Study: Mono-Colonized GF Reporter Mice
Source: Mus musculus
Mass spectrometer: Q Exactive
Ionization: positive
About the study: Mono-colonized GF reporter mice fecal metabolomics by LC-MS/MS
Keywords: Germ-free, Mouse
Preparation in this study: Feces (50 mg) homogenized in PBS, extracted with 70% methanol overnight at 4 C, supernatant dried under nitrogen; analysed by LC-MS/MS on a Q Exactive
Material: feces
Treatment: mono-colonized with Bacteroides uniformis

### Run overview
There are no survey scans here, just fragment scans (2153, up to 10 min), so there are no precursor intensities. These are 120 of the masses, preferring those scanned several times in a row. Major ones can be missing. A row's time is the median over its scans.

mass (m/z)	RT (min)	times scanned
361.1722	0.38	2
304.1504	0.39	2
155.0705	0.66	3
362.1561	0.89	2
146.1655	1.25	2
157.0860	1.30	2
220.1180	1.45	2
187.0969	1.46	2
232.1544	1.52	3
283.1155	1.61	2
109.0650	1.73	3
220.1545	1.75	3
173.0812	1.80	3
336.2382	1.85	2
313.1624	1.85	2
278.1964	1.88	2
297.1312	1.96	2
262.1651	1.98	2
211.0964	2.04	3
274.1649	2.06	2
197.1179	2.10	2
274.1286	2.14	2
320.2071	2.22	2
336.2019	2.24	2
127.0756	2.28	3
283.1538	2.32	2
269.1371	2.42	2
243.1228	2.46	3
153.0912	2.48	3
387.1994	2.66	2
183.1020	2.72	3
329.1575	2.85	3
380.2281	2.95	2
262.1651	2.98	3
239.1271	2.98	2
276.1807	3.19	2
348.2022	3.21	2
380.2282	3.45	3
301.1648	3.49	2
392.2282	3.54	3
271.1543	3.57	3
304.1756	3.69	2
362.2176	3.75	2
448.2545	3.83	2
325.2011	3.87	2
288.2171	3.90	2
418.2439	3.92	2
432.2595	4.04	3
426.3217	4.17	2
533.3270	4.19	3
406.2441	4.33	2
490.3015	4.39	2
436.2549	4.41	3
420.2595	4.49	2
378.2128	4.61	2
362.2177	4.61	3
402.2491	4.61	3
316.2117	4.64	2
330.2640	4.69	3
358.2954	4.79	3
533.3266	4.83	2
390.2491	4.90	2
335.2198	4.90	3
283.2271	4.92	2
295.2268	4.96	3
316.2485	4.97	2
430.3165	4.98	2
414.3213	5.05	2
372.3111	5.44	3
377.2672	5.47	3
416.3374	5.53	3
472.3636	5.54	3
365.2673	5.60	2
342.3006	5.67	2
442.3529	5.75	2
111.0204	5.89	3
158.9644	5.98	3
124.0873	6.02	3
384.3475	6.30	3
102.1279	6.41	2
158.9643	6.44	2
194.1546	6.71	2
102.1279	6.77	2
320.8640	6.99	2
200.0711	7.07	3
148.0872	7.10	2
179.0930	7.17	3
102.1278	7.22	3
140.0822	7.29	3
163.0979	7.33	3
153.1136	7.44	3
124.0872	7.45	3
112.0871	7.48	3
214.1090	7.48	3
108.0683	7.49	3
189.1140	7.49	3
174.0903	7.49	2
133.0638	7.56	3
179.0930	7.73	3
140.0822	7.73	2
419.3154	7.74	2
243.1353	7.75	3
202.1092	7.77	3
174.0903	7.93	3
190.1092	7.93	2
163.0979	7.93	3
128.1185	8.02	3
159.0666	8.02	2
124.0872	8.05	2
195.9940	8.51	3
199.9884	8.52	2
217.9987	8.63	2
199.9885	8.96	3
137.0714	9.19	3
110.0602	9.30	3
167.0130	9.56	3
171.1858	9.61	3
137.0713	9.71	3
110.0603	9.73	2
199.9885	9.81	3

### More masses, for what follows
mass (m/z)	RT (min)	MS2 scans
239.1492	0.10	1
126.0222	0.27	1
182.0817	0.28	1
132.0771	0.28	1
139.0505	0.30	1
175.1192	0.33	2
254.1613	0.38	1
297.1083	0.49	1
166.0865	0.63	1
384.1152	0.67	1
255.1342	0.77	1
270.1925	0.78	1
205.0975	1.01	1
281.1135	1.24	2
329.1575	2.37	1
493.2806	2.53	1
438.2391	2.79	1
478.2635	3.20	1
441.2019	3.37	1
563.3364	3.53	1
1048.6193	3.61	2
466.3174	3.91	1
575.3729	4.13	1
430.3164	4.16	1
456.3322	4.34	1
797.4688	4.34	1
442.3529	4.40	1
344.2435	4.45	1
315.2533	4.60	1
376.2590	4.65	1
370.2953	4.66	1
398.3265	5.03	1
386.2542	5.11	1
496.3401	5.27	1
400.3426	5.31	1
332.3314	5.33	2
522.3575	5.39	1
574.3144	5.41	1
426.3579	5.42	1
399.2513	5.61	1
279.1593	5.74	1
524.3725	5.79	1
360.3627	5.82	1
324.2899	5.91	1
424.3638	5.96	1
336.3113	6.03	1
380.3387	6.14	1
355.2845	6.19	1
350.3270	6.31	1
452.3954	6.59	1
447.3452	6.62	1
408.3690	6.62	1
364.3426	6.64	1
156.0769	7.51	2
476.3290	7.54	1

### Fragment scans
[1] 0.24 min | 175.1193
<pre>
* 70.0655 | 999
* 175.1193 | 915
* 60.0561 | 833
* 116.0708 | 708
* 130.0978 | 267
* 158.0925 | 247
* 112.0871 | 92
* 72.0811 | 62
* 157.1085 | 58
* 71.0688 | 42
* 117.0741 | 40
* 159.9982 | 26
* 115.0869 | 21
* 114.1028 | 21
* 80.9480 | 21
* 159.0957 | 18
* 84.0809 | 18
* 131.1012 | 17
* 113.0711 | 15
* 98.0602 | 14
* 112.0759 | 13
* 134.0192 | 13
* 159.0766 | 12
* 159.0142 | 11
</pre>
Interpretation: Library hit: Arginine; C6H14N4O2; [M+H]+; N=C(N)NCCCC(N)C(=O)O. (Organic acids and derivatives > Carboxylic acids and derivatives).
Assigned peaks: 70.0655 C4H8N+ loss of C2H7N3O2; 72.0811 C4H10N+ loss of C2H5N3O2; 112.0871 C5H10N3+ loss of CH5NO2; 113.0711 C5H9N2O+ loss of CH6N2O; 114.1028 C5H12N3+ loss of CH3NO2; 115.0869 C5H11N2O+ loss of CH4N2O; 116.0708 C5H10NO2+ loss of CH5N3; 130.0978 C5H12N3O+ loss of CH3NO; 157.1085 C6H13N4O+ loss of H2O; 158.0925 C6H12N3O2+ loss of NH3; 175.1193 C6H15N4O2+ (precursor)

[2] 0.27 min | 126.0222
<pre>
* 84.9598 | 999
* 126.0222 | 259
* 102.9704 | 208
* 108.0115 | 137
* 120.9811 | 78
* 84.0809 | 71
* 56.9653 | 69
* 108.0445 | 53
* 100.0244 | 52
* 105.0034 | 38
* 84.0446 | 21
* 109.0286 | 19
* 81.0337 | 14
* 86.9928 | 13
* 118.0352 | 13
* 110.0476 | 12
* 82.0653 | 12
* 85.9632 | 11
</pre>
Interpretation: Taurine, NCCS(=O)(=O)O; C2H7NO3S, [M+H]+. No standard was run. Some main peaks are unassigned, so the spectrum may be mixed.

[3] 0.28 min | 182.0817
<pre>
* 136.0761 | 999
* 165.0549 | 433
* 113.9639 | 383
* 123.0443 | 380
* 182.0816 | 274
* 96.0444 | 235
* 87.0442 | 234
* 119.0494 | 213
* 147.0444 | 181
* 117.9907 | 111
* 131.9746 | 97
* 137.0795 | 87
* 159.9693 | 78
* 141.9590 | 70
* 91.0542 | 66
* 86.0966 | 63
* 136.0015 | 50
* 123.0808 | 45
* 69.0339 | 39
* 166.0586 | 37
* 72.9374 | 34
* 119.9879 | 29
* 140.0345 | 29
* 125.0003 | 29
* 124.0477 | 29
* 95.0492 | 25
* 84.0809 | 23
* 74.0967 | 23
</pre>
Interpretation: Likely Tyrosine, NC(Cc1ccc(O)cc1)C(=O)O (C9H11NO3, [M+H]+). Estimated probability 0.75.
Assigned peaks: 87.0442 C4H7O2+ loss of C5H5NO; 91.0542 C7H7+ benzyl/tropylium; 96.0444 C5H6NO+ loss of C4H6O2; 119.0494 C8H7O+ loss of CH5NO2; 123.0443 C7H7O2+ loss of C2H5NO; 136.0761 C8H10NO+ tyrosine immonium; 147.0444 C9H7O2+ loss of H2O + NH3; 165.0549 C9H9O3+ loss of NH3; 182.0816 C9H12NO3+ (precursor)
Structure candidates for C9H11NO3 [M+H]+, most likely first: Tyrosine, NC(Cc1ccc(O)cc1)C(=O)O (0.75); none of these (0.25)

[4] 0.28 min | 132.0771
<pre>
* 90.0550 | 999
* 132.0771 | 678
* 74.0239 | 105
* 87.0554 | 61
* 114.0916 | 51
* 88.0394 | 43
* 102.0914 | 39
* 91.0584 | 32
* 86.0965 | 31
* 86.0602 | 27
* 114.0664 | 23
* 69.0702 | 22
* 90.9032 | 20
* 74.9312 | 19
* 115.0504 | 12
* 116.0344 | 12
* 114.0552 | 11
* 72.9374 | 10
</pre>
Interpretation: Likely Creatine, CN(CC(=O)O)C(=N)N (C4H9N3O2, [M+H]+). Estimated probability 0.87. Class: Carboxylic acids and derivatives.
Assigned peaks: 74.0239 C2H4NO2+ loss of C2H6N2; 87.0554 C3H7N2O+ loss of CH3NO; 88.0394 C3H6NO2+ loss of CH4N2; 90.0550 C3H8NO2+ loss of CH2N2; 132.0771 C4H10N3O2+ (precursor)
Structure candidates for C4H9N3O2 [M+H]+, most likely first: Creatine, CN(CC(=O)O)C(=N)N (0.87); none of these (0.13)

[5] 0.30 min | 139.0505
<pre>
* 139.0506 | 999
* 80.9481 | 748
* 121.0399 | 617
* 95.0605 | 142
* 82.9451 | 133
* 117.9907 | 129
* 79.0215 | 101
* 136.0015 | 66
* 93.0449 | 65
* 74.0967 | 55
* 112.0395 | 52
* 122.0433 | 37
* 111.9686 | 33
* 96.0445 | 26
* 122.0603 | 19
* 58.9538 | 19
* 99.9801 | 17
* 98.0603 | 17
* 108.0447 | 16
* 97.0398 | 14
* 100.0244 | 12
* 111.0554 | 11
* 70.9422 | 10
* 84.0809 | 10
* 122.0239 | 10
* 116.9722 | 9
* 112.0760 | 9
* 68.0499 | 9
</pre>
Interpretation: Tentatively Urocanic acid, O=C(O)C=Cc1cnc[nH]1 (C6H6N2O2, [M+H]+).

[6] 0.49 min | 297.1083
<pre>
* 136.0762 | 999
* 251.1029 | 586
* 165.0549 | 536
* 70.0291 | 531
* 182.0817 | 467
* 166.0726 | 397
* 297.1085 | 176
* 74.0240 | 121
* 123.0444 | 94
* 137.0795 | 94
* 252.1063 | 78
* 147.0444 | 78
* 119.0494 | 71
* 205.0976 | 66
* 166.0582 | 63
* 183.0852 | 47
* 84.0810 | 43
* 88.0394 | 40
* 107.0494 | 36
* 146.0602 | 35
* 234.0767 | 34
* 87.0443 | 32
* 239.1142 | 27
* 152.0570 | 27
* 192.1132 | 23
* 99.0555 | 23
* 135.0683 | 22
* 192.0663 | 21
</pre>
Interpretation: Tentatively NC(CC(=O)NC(Cc1ccc(O)cc1)C(=O)O)C(=O)O (C13H16N2O6, [M+H]+). Estimated probability 0.62.
Assigned peaks: 70.0291 C3H4NO+; 74.0240 C2H4NO2+; 84.0810 C5H10N+; 88.0394 C3H6NO2+; 119.0494 C8H7O+ loss of C5H10N2O5; 123.0444 C7H7O2+ loss of C6H10N2O4; 136.0762 C8H10NO+ loss of C5H7NO5; 147.0444 C9H7O2+ loss of C4H10N2O4; 165.0549 C9H9O3+ loss of C4H8N2O3; 182.0817 C9H12NO3+ loss of C4H5NO3; 205.0976 C11H13N2O2+ loss of C2H4O4; 251.1029 C12H15N2O4+ loss of CH2O2; 297.1085 C13H17N2O6+ (precursor)
Structure candidates for C13H16N2O6 [M+H]+, most likely first: NC(CC(=O)NC(Cc1ccc(O)cc1)C(=O)O)C(=O)O (0.62); Aspartyltyrosine, NC(CC(=O)O)C(=O)NC(Cc1ccc(O)cc1)C(=O)O (0.09); none of these (0.29)

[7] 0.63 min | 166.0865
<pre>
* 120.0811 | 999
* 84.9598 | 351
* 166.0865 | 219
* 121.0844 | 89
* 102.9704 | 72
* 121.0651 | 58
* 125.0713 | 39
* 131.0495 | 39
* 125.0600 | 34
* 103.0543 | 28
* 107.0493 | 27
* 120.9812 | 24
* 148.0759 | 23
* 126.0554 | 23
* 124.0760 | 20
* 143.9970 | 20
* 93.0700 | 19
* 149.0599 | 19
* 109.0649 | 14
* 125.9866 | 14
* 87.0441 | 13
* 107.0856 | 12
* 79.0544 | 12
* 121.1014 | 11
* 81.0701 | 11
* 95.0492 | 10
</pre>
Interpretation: Likely Phenylalanine, NC(Cc1ccccc1)C(=O)O (C9H11NO2, [M+H]+). Estimated probability 0.82.
Assigned peaks: 120.0811 C8H10N+ phenylalanine immonium; 121.0651 C8H9O+ loss of CH3NO; 166.0865 C9H12NO2+ (precursor)
Structure candidates for C9H11NO2 [M+H]+, most likely first: Phenylalanine, NC(Cc1ccccc1)C(=O)O (0.82); none of these (0.18)

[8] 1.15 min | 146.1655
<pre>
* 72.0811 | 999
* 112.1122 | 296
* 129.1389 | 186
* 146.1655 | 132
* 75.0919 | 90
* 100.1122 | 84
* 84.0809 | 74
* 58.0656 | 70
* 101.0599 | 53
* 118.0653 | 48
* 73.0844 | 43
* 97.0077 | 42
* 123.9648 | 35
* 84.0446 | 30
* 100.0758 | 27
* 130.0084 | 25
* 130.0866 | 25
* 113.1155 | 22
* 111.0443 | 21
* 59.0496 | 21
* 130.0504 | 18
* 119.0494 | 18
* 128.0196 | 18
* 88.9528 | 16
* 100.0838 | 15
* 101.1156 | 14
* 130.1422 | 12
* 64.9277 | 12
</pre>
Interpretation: [M+H]+ of spermidine (C7H19N3); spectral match. NCCCCNCCCN Regioisomers cannot be ruled out by MS2. Compound class: Organic nitrogen compounds / Organonitrogen compounds.
Assigned peaks: 58.0656 C3H8N+ loss of C4H12N2; 72.0811 C4H10N+ loss of C3H10N2; 75.0919 C3H11N2+ loss of C4H9N; 129.1389 C7H17N2+ loss of NH3; 146.1655 C7H20N3+ (precursor)

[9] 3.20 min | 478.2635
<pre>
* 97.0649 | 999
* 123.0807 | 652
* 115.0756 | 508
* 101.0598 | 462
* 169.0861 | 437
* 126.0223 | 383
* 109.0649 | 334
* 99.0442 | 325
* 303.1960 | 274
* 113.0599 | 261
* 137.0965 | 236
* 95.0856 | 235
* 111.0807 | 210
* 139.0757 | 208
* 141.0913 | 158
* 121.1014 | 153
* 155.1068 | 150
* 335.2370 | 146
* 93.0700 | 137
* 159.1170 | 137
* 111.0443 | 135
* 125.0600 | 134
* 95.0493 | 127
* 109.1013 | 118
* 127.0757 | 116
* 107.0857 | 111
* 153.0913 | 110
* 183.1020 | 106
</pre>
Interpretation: Likely CC(CCC(=O)NCCS(=O)(=O)O)C1CCC2C3C(O)CC4CC(=O)CCC4(C)C3CC(O)C12C or a close isomer (C26H43NO7S, [M+H-2H2O]+). Estimated probability 0.74. Class: Steroids and steroid derivatives. This scan alone may not settle the call.
Assigned peaks: 93.0700 C7H9+; 95.0493 C6H7O+; 95.0856 C7H11+; 97.0649 C6H9O+; 99.0442 C5H7O2+; 101.0598 C5H9O2+; 107.0857 C8H11+; 109.0649 C7H9O+; 109.1013 C8H13+; 111.0443 C6H7O2+; 111.0807 C7H11O+; 113.0599 C6H9O2+; 115.0756 C6H11O2+; 125.0600 C7H9O2+; 126.0223 C2H8NO3S+; 127.0757 C7H11O2+; 139.0757 C8H11O2+; 141.0913 C8H13O2+; 153.0913 C9H13O2+; 155.1068 C9H15O2+; 159.1170 C12H15+; 169.0861 C9H13O3+; 183.1020 C10H15O3+; 303.1960 C19H27O3+ loss of C7H13NO2S; 335.2370 C24H31O+

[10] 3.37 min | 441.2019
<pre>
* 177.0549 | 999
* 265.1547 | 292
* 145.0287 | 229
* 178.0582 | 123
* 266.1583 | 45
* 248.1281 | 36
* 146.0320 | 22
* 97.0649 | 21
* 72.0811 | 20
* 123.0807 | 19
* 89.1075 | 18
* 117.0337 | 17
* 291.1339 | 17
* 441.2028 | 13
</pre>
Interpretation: C24H28N2O6, seen as [M+H]+. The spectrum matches Diferuloyl putrescine, COc1cc(C=CC(=O)NCCCCNC(=O)C=Cc2ccc(O)c(OC)c2)ccc1O (MSI level 2). (Benzenoids > Phenols).
Assigned peaks: 117.0337 C8H5O+; 145.0287 C9H5O2+; 177.0549 C10H9O3+ feruloyl acylium; 248.1281 C14H18NO3+ loss of C10H11NO3; 265.1547 C14H21N2O3+ loss of C10H8O3; 291.1339 C15H19N2O4+ loss of C9H10O2; 441.2028 C24H29N2O6+ (precursor)

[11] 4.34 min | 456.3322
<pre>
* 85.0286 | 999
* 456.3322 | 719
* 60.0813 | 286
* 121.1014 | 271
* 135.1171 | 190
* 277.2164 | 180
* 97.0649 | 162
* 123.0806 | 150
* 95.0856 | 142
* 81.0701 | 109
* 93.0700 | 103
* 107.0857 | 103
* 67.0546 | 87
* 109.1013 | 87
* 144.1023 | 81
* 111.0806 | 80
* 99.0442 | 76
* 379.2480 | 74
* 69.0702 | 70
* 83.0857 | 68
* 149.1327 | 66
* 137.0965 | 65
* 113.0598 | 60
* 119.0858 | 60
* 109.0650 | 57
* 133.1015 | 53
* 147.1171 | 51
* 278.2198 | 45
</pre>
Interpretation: Lipid: CAR 18:2;O2 (C25H45NO6, [M+H]+).
Assigned peaks: 60.0813 C3H10N+; 67.0546 C5H7+; 69.0702 C5H9+; 81.0701 C6H9+; 83.0857 C6H11+; 85.0286 C4H5O2+; 93.0700 C7H9+; 95.0856 C7H11+; 97.0649 C6H9O+; 99.0442 C5H7O2+; 107.0857 C8H11+; 109.0650 C7H9O+; 109.1013 C8H13+; 111.0806 C7H11O+; 113.0598 C6H9O2+; 119.0858 C9H11+; 133.1015 C10H13+; 135.1171 C10H15+; 144.1023 C7H14NO2+; 147.1171 C11H15+; 149.1327 C11H17+; 277.2164 C18H29O2+ loss of C7H17NO4; 379.2480 C22H35O5+; 456.3322 C25H46NO6+ (precursor)

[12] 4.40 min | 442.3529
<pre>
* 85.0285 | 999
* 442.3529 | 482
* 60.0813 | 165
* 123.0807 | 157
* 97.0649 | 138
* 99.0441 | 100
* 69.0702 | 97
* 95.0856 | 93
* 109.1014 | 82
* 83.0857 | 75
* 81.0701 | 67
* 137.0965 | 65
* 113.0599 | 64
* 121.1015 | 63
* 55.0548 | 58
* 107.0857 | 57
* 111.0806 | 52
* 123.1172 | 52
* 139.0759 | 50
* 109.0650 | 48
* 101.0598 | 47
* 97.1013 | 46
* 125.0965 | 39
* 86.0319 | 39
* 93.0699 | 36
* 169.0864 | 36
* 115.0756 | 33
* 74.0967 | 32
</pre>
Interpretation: Lipid: CAR 18:1;O (C25H47NO5, [M+H]+). Only the carbons, unsaturation and extra oxygens of the chain are known.
Assigned peaks: 55.0548 C4H7+; 60.0813 C3H10N+; 69.0702 C5H9+; 81.0701 C6H9+; 83.0857 C6H11+; 85.0285 C4H5O2+; 95.0856 C7H11+; 97.0649 C6H9O+; 97.1013 C7H13+; 99.0441 C5H7O2+; 101.0598 C5H9O2+; 107.0857 C8H11+; 109.0650 C7H9O+; 109.1014 C8H13+; 111.0806 C7H11O+; 113.0599 C6H9O2+; 123.1172 C9H15+; 139.0759 C8H11O2+; 442.3529 C25H48NO5+ (precursor)

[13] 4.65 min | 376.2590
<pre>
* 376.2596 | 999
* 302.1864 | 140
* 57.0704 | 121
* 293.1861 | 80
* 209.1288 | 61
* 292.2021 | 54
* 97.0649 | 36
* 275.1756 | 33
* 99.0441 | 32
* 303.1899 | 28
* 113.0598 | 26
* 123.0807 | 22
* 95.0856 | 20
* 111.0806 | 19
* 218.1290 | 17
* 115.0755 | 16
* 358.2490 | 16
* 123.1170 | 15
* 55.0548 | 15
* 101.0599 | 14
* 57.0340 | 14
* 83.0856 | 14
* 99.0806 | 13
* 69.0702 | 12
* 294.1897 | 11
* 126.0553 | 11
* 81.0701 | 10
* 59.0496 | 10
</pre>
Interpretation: Tentatively CC(C)(C)C(=O)Nc1cc(NC(=O)C(C)(C)C)cc(NC(=O)C(C)(C)C)c1 (C21H33N3O3, [M+H]+). Estimated probability 0.58.
Assigned peaks: 55.0548 C4H7+; 57.0340 C3H5O+; 57.0704 C4H9+; 59.0496 C3H7O+; 69.0702 C5H9+; 81.0701 C6H9+; 83.0856 C6H11+; 95.0856 C7H11+; 97.0649 C6H9O+; 99.0441 C5H7O2+; 99.0806 C6H11O+; 101.0599 C5H9O2+; 111.0806 C7H11O+; 113.0598 C6H9O2+; 115.0755 C6H11O2+; 123.1170 C9H15+; 126.0553 C6H8NO2+; 209.1288 C11H17N2O2+ loss of C10H17NO; 218.1290 C12H16N3O+ loss of C9H18O2; 275.1756 C16H23N2O2+ loss of C5H11NO; 292.2021 C16H26N3O2+ loss of C5H8O; 293.1861 C16H25N2O3+ loss of C5H9N; 302.1864 C17H24N3O2+ loss of C4H10O; 358.2490 C21H32N3O2+ loss of H2O; 376.2596 C21H34N3O3+ (precursor)
Structure candidates for C21H33N3O3 [M+H]+, most likely first: CC(C)(C)C(=O)Nc1cc(NC(=O)C(C)(C)C)cc(NC(=O)C(C)(C)C)c1 (0.58); CC(C)(C)C(=O)Nc1cccc(NC(=O)C(C)(C)C)c1NC(=O)C(C)(C)C (0.04); none of these (0.38)

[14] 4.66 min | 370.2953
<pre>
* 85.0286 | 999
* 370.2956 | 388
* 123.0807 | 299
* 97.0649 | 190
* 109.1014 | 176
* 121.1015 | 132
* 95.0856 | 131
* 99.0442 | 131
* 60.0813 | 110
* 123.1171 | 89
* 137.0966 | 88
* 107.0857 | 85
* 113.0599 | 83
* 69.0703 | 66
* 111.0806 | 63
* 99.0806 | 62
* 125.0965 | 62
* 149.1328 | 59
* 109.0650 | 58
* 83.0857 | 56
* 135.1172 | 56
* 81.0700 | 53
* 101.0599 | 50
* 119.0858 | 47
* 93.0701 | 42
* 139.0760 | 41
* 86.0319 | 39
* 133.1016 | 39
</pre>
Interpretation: Fragments are those of a acylcarnitine. Mass fits CAR 14:1, C21H39NO4, as [M+H]+. Double-bond position and branching are not determined.
Assigned peaks: 60.0813 C3H10N+; 69.0703 C5H9+; 81.0700 C6H9+; 83.0857 C6H11+; 85.0286 C4H5O2+; 93.0701 C7H9+; 95.0856 C7H11+; 97.0649 C6H9O+; 99.0442 C5H7O2+; 99.0806 C6H11O+; 101.0599 C5H9O2+; 107.0857 C8H11+; 109.0650 C7H9O+; 109.1014 C8H13+; 111.0806 C7H11O+; 113.0599 C6H9O2+; 119.0858 C9H11+; 123.1171 C9H15+; 125.0965 C8H13O+; 135.1172 C10H15+; 139.0760 C8H11O2+; 149.1328 C11H17+; 370.2956 C21H40NO4+ (precursor)

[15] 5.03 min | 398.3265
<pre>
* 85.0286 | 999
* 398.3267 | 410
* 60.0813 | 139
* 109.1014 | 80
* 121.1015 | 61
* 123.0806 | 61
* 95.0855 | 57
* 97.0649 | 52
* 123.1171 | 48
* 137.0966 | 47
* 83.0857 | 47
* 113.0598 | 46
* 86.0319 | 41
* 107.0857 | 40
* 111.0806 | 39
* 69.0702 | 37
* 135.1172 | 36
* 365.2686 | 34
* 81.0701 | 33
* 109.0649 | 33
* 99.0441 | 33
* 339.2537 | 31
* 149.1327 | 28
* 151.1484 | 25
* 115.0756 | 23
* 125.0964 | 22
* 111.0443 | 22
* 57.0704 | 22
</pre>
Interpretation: Fragments are those of a acylcarnitine. Mass fits CAR 16:1, C23H43NO4, as [M+H]+. The chain is known only by its carbons and double bonds.
Assigned peaks: 60.0813 C3H10N+; 83.0857 C6H11+; 85.0286 C4H5O2+; 95.0855 C7H11+; 97.0649 C6H9O+; 109.1014 C8H13+; 113.0598 C6H9O2+; 123.1171 C9H15+; 398.3267 C23H44NO4+ (precursor)

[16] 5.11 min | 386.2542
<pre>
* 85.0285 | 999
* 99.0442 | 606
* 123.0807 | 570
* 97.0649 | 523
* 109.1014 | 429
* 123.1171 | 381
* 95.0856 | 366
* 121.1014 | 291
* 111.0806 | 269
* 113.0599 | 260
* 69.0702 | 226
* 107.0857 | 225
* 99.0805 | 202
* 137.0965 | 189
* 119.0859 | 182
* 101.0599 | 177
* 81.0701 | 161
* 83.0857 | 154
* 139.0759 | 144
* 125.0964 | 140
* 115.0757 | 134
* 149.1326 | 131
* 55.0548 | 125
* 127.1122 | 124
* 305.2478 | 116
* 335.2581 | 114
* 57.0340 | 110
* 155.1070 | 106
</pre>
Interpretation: [M+H]+ of CAR 13:2;O2, C20H35NO6 (rule-based lipid annotation). The places of the oxygens and of any double bond are not determined.
Assigned peaks: 55.0548 C4H7+; 57.0340 C3H5O+; 69.0702 C5H9+; 81.0701 C6H9+; 83.0857 C6H11+; 85.0285 C4H5O2+; 95.0856 C7H11+; 97.0649 C6H9O+; 99.0442 C5H7O2+; 99.0805 C6H11O+; 101.0599 C5H9O2+; 107.0857 C8H11+; 109.1014 C8H13+; 111.0806 C7H11O+; 113.0599 C6H9O2+; 115.0757 C6H11O2+; 119.0859 C9H11+; 123.1171 C9H15+; 125.0964 C8H13O+; 127.1122 C8H15O+; 139.0759 C8H11O2+; 149.1326 C11H17+; 155.1070 C9H15O2+

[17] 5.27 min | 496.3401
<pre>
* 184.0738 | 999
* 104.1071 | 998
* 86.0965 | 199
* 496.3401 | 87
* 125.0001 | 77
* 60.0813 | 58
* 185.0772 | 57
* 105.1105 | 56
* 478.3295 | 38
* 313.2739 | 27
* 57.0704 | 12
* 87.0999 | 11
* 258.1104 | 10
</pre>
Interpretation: Level 3: LPC 16:0 | C24H50NO7P | [M+H]+. Branching and the place of the chain on the backbone are not determined.
Assigned peaks: 60.0813 C3H10N+; 86.0965 C5H12N+; 104.1071 C5H14NO+; 125.0001 C2H6O4P+; 184.0738 C5H15NO4P+; 496.3401 C24H51NO7P+ (precursor)

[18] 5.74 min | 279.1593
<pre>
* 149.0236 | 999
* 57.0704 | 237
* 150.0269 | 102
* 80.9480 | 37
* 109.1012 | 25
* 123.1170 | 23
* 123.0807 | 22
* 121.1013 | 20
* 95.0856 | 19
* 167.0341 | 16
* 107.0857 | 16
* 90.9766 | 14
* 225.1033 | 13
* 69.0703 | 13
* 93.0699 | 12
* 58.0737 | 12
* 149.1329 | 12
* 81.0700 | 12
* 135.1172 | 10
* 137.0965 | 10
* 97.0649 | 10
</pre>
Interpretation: Tentatively Dibutyl phthalate, CCCCOC(=O)c1ccccc1C(=O)OCCCC or a related isomer (C16H22O4, [M+H]+). Estimated probability 0.51. Class: Benzene and substituted derivatives.
Assigned peaks: 57.0704 C4H9+; 149.0236 C8H5O3+ loss of C8H18O

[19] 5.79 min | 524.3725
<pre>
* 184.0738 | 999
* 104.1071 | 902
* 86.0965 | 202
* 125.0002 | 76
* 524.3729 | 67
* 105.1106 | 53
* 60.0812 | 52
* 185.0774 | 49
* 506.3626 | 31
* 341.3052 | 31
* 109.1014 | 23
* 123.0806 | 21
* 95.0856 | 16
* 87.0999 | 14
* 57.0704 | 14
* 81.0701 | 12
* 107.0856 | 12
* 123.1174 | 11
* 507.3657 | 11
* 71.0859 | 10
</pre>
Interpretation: Lipid: LPC 18:0 (C26H54NO7P, [M+H]+). The spectrum gives chain length, not branching or attachment site.
Assigned peaks: 60.0812 C3H10N+; 86.0965 C5H12N+; 104.1071 C5H14NO+; 125.0002 C2H6O4P+; 184.0738 C5H15NO4P+; 524.3729 C26H55NO7P+ (precursor)

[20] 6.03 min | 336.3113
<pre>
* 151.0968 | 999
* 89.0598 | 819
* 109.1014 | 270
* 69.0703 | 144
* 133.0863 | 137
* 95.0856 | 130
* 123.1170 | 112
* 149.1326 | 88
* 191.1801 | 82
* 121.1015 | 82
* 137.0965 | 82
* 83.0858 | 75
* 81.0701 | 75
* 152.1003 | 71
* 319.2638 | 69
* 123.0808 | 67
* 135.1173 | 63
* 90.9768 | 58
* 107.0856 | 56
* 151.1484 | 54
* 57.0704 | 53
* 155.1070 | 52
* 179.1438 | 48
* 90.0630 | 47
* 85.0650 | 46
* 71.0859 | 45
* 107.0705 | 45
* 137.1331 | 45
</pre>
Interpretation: Tentatively Triethylene Glycol Monododecyl Ether, CCCCCCCCCCCCOCCOCCOCCO or a related isomer (C18H38O4, [M+NH4]+). Estimated probability 0.50. Class: Organooxygen compounds.
Assigned peaks: 57.0704 C4H9+; 69.0703 C5H9+; 71.0859 C5H11+; 81.0701 C6H9+; 83.0858 C6H11+; 85.0650 C5H9O+; 95.0856 C7H11+; 107.0705 C4H11O3+; 107.0856 C8H11+; 109.1014 C8H13+; 123.1170 C9H15+; 135.1173 C10H15+; 137.1331 C10H17+; 149.1326 C11H17+; 151.0968 C6H15O4+ loss of C12H27N; 151.1484 C11H19+; 155.1070 C9H15O2+; 179.1438 C12H19O+

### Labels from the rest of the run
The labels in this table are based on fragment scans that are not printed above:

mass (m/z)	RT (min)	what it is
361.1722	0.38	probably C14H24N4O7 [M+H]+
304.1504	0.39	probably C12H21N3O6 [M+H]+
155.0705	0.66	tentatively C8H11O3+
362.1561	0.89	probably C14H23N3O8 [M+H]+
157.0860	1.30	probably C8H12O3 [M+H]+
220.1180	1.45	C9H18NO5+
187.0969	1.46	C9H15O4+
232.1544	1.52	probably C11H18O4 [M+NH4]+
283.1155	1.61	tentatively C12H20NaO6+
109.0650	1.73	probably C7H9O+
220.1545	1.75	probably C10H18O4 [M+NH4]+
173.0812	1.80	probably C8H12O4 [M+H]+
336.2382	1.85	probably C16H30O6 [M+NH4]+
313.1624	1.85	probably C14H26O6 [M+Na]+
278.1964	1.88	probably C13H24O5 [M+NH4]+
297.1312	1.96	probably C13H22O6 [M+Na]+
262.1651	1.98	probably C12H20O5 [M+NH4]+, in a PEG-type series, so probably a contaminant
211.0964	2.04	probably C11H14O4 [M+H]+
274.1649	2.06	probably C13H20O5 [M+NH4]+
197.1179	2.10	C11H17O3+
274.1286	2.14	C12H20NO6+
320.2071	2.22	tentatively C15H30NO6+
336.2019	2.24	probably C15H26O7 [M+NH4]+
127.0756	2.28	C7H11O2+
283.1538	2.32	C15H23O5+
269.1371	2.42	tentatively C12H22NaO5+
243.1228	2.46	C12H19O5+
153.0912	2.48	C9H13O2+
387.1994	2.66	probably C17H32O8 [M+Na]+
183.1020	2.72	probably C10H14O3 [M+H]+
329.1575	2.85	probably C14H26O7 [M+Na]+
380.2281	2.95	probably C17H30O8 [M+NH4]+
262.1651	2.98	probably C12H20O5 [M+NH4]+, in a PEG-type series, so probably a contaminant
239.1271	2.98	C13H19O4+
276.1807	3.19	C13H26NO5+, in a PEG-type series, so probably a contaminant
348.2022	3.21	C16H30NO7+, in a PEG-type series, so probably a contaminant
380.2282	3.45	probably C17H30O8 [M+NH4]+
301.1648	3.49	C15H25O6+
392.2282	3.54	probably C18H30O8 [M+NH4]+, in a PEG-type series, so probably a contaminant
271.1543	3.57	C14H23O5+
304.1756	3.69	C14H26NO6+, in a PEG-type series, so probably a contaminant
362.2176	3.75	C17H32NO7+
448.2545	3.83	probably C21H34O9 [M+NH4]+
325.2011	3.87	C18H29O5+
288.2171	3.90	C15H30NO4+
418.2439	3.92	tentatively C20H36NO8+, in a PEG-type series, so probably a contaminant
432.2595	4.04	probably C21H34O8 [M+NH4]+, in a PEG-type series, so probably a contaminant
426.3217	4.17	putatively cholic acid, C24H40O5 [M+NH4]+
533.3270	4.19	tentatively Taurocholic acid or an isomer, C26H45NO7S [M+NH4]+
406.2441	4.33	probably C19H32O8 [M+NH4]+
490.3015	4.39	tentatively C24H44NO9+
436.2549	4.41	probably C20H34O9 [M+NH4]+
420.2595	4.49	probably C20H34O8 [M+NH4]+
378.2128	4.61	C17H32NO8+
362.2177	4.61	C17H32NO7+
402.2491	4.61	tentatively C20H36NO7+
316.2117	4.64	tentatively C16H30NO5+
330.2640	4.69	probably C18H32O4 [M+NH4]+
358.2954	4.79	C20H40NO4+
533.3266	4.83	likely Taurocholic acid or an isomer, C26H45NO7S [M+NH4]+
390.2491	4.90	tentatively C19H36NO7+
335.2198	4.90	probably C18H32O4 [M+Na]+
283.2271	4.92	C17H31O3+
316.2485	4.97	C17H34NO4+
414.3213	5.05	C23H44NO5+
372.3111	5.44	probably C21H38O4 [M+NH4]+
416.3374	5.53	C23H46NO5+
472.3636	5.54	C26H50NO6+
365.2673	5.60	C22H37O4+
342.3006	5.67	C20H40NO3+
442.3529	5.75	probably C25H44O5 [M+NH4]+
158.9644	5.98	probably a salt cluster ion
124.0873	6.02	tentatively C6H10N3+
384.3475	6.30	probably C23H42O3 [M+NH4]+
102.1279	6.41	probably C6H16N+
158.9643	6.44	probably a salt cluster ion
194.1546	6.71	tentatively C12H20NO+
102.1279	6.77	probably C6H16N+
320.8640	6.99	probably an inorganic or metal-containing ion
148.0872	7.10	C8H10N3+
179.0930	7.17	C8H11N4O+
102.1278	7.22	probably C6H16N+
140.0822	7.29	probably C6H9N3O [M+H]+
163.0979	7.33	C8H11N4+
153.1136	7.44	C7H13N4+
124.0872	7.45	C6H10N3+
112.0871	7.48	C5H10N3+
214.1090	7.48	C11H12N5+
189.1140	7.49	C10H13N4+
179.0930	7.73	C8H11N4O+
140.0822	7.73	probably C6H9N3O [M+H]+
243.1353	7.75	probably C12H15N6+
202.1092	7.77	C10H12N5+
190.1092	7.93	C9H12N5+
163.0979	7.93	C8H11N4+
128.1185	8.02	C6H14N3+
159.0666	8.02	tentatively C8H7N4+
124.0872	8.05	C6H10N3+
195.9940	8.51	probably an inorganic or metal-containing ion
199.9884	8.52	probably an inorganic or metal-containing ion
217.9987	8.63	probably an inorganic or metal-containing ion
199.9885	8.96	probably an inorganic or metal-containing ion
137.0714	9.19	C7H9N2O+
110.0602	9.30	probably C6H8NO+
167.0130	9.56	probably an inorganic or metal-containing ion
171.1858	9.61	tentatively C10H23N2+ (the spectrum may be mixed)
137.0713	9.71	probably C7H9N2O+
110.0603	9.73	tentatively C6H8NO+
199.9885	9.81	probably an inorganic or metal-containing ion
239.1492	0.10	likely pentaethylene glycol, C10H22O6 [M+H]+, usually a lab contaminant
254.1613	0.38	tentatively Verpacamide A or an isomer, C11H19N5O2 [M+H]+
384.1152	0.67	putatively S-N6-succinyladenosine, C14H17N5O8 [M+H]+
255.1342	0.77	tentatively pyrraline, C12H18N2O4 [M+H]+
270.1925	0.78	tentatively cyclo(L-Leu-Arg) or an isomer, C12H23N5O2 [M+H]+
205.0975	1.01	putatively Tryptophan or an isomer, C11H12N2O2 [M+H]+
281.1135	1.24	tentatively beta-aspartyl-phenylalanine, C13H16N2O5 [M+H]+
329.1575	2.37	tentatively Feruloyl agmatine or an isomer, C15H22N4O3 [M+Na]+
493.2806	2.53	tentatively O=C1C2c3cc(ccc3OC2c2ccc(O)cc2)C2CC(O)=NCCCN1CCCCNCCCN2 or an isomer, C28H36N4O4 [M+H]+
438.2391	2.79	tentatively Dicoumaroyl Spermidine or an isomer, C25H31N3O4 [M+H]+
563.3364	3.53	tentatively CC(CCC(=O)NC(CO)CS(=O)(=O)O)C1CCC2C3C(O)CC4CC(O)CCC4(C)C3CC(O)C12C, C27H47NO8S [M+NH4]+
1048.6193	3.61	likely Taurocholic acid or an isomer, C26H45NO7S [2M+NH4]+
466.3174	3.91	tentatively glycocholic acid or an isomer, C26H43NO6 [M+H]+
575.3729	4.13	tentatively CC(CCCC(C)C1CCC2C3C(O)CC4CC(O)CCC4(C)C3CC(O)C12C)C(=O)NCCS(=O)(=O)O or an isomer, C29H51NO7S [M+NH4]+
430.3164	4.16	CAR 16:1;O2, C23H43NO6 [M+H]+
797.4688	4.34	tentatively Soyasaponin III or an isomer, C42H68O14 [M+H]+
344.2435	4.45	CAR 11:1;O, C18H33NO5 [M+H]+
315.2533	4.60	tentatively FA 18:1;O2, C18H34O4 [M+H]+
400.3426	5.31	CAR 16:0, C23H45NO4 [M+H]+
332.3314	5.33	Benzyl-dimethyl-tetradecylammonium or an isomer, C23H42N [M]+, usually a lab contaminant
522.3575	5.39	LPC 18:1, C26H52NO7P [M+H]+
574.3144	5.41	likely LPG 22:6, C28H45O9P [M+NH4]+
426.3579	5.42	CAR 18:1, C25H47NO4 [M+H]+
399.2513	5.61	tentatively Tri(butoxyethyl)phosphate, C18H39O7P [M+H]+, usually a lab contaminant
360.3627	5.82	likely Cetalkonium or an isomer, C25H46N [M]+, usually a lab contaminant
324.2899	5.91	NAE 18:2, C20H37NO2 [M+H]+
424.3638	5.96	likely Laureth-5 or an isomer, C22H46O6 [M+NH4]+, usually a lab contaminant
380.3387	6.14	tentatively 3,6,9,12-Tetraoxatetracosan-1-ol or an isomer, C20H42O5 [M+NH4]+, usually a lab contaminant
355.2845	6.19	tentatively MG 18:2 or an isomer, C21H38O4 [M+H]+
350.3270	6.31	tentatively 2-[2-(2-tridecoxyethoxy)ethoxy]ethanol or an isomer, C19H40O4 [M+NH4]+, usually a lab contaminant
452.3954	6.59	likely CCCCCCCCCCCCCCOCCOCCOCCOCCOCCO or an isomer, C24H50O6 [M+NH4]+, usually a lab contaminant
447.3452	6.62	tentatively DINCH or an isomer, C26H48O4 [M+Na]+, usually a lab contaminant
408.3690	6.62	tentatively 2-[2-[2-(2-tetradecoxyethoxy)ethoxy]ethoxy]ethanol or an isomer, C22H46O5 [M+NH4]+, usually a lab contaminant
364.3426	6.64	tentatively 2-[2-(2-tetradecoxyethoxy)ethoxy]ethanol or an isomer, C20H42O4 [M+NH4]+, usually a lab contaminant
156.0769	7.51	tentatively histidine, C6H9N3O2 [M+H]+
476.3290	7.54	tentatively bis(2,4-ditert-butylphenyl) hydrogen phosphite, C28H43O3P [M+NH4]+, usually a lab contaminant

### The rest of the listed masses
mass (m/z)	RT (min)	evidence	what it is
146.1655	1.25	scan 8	putatively spermidine, C7H19N3 [M+H]+
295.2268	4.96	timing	probably [M+H-H2O]+ of the molecule that gives 335.2198 (C18H32O4)
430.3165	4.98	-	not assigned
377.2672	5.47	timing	probably [M+Na]+ of the molecule that gives 372.3111 (C21H38O4)
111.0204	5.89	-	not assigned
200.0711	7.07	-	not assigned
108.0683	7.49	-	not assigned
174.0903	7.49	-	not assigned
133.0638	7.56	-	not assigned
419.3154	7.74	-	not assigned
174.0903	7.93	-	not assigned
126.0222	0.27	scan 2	likely Taurine, C2H7NO3S [M+H]+ (the spectrum may be mixed)
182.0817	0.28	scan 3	likely Tyrosine, C9H11NO3 [M+H]+
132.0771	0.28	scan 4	likely Creatine, C4H9N3O2 [M+H]+
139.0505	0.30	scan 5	tentatively Urocanic acid, C6H6N2O2 [M+H]+
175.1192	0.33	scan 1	putatively Arginine, C6H14N4O2 [M+H]+
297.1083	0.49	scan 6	tentatively NC(CC(=O)NC(Cc1ccc(O)cc1)C(=O)O)C(=O)O, C13H16N2O6 [M+H]+
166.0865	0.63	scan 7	likely Phenylalanine, C9H11NO2 [M+H]+
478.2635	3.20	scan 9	likely CC(CCC(=O)NCCS(=O)(=O)O)C1CCC2C3C(O)CC4CC(=O)CCC4(C)C3CC(O)C12C or an isomer, C26H43NO7S [M+H-2H2O]+, though it lies in a PEG-type series
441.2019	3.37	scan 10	putatively Diferuloyl putrescine, C24H28N2O6 [M+H]+
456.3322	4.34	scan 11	CAR 18:2;O2, C25H45NO6 [M+H]+
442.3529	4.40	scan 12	CAR 18:1;O, C25H47NO5 [M+H]+
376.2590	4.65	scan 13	tentatively CC(C)(C)C(=O)Nc1cc(NC(=O)C(C)(C)C)cc(NC(=O)C(C)(C)C)c1, C21H33N3O3 [M+H]+, usually a lab contaminant
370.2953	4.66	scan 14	CAR 14:1, C21H39NO4 [M+H]+
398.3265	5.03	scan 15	CAR 16:1, C23H43NO4 [M+H]+
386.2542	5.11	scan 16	CAR 13:2;O2, C20H35NO6 [M+H]+
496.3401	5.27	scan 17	LPC 16:0, C24H50NO7P [M+H]+
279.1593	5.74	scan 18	tentatively Dibutyl phthalate or an isomer, C16H22O4 [M+H]+, usually a lab contaminant
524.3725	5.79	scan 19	LPC 18:0, C26H54NO7P [M+H]+
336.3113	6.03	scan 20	tentatively Triethylene Glycol Monododecyl Ether or an isomer, C18H38O4 [M+NH4]+, usually a lab contaminant

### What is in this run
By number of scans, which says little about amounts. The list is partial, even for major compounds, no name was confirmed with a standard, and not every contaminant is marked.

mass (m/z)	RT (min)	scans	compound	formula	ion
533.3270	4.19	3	tentatively Taurocholic acid or an isomer	C26H45NO7S	[M+NH4]+
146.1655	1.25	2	putatively spermidine	C7H19N3	[M+H]+
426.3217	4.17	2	putatively cholic acid	C24H40O5	[M+NH4]+
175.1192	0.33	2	putatively Arginine	C6H14N4O2	[M+H]+
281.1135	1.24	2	tentatively beta-aspartyl-phenylalanine	C13H16N2O5	[M+H]+
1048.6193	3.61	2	likely Taurocholic acid or an isomer	C26H45NO7S	[2M+NH4]+
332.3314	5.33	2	Benzyl-dimethyl-tetradecylammonium or an isomer, usually a lab contaminant	C23H42N	[M]+
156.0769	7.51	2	tentatively histidine	C6H9N3O2	[M+H]+
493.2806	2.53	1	tentatively O=C1C2c3cc(ccc3OC2c2ccc(O)cc2)C2CC(O)=NCCCN1CCCCNCCCN2 or an isomer	C28H36N4O4	[M+H]+
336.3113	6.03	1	tentatively Triethylene Glycol Monododecyl Ether or an isomer, usually a lab contaminant	C18H38O4	[M+NH4]+
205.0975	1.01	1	putatively Tryptophan or an isomer	C11H12N2O2	[M+H]+
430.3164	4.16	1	CAR 16:1;O2	C23H43NO6	[M+H]+
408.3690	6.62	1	tentatively 2-[2-[2-(2-tetradecoxyethoxy)ethoxy]ethoxy]ethanol or an isomer, usually a lab contaminant	C22H46O5	[M+NH4]+
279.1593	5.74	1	tentatively Dibutyl phthalate or an isomer, usually a lab contaminant	C16H22O4	[M+H]+
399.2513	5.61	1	tentatively Tri(butoxyethyl)phosphate, usually a lab contaminant	C18H39O7P	[M+H]+
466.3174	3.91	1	tentatively glycocholic acid or an isomer	C26H43NO6	[M+H]+
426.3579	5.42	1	CAR 18:1	C25H47NO4	[M+H]+
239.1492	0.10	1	likely pentaethylene glycol, usually a lab contaminant	C10H22O6	[M+H]+
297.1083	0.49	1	tentatively NC(CC(=O)NC(Cc1ccc(O)cc1)C(=O)O)C(=O)O	C13H16N2O6	[M+H]+
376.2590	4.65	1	tentatively CC(C)(C)C(=O)Nc1cc(NC(=O)C(C)(C)C)cc(NC(=O)C(C)(C)C)c1, usually a lab contaminant	C21H33N3O3	[M+H]+
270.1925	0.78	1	tentatively cyclo(L-Leu-Arg) or an isomer	C12H23N5O2	[M+H]+
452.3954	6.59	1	likely CCCCCCCCCCCCCCOCCOCCOCCOCCOCCO or an isomer, usually a lab contaminant	C24H50O6	[M+NH4]+
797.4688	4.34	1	tentatively Soyasaponin III or an isomer	C42H68O14	[M+H]+
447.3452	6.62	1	tentatively DINCH or an isomer, usually a lab contaminant	C26H48O4	[M+Na]+
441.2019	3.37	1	putatively Diferuloyl putrescine	C24H28N2O6	[M+H]+
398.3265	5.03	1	CAR 16:1	C23H43NO4	[M+H]+
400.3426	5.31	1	CAR 16:0	C23H45NO4	[M+H]+
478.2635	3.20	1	likely CC(CCC(=O)NCCS(=O)(=O)O)C1CCC2C3C(O)CC4CC(=O)CCC4(C)C3CC(O)C12C or an isomer	C26H43NO7S	[M+H-2H2O]+
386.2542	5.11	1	CAR 13:2;O2	C20H35NO6	[M+H]+
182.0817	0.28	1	likely Tyrosine	C9H11NO3	[M+H]+
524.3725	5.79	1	LPC 18:0	C26H54NO7P	[M+H]+
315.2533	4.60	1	tentatively FA 18:1;O2	C18H34O4	[M+H]+
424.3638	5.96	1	likely Laureth-5 or an isomer, usually a lab contaminant	C22H46O6	[M+NH4]+
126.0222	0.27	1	likely Taurine (the spectrum may be mixed)	C2H7NO3S	[M+H]+
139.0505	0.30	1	tentatively Urocanic acid	C6H6N2O2	[M+H]+
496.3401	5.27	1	LPC 16:0	C24H50NO7P	[M+H]+
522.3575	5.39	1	LPC 18:1	C26H52NO7P	[M+H]+
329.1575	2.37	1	tentatively Feruloyl agmatine or an isomer	C15H22N4O3	[M+Na]+
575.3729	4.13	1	tentatively CC(CCCC(C)C1CCC2C3C(O)CC4CC(O)CCC4(C)C3CC(O)C12C)C(=O)NCCS(=O)(=O)O or an isomer	C29H51NO7S	[M+NH4]+
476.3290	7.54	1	tentatively bis(2,4-ditert-butylphenyl) hydrogen phosphite, usually a lab contaminant	C28H43O3P	[M+NH4]+
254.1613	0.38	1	tentatively Verpacamide A or an isomer	C11H19N5O2	[M+H]+
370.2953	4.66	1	CAR 14:1	C21H39NO4	[M+H]+
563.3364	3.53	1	tentatively CC(CCC(=O)NC(CO)CS(=O)(=O)O)C1CCC2C3C(O)CC4CC(O)CCC4(C)C3CC(O)C12C	C27H47NO8S	[M+NH4]+
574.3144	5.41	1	likely LPG 22:6	C28H45O9P	[M+NH4]+
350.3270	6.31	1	tentatively 2-[2-(2-tridecoxyethoxy)ethoxy]ethanol or an isomer, usually a lab contaminant	C19H40O4	[M+NH4]+
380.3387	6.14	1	tentatively 3,6,9,12-Tetraoxatetracosan-1-ol or an isomer, usually a lab contaminant	C20H42O5	[M+NH4]+
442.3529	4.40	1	CAR 18:1;O	C25H47NO5	[M+H]+
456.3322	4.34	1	CAR 18:2;O2	C25H45NO6	[M+H]+
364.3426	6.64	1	tentatively 2-[2-(2-tetradecoxyethoxy)ethoxy]ethanol or an isomer, usually a lab contaminant	C20H42O4	[M+NH4]+
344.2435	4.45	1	CAR 11:1;O	C18H33NO5	[M+H]+
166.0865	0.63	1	likely Phenylalanine	C9H11NO2	[M+H]+
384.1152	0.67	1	putatively S-N6-succinyladenosine	C14H17N5O8	[M+H]+
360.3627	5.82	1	likely Cetalkonium or an isomer, usually a lab contaminant	C25H46N	[M]+
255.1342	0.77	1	tentatively pyrraline	C12H18N2O4	[M+H]+
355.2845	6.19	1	tentatively MG 18:2 or an isomer	C21H38O4	[M+H]+
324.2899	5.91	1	NAE 18:2	C20H37NO2	[M+H]+
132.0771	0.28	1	likely Creatine	C4H9N3O2	[M+H]+
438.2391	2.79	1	tentatively Dicoumaroyl Spermidine or an isomer	C25H31N3O4	[M+H]+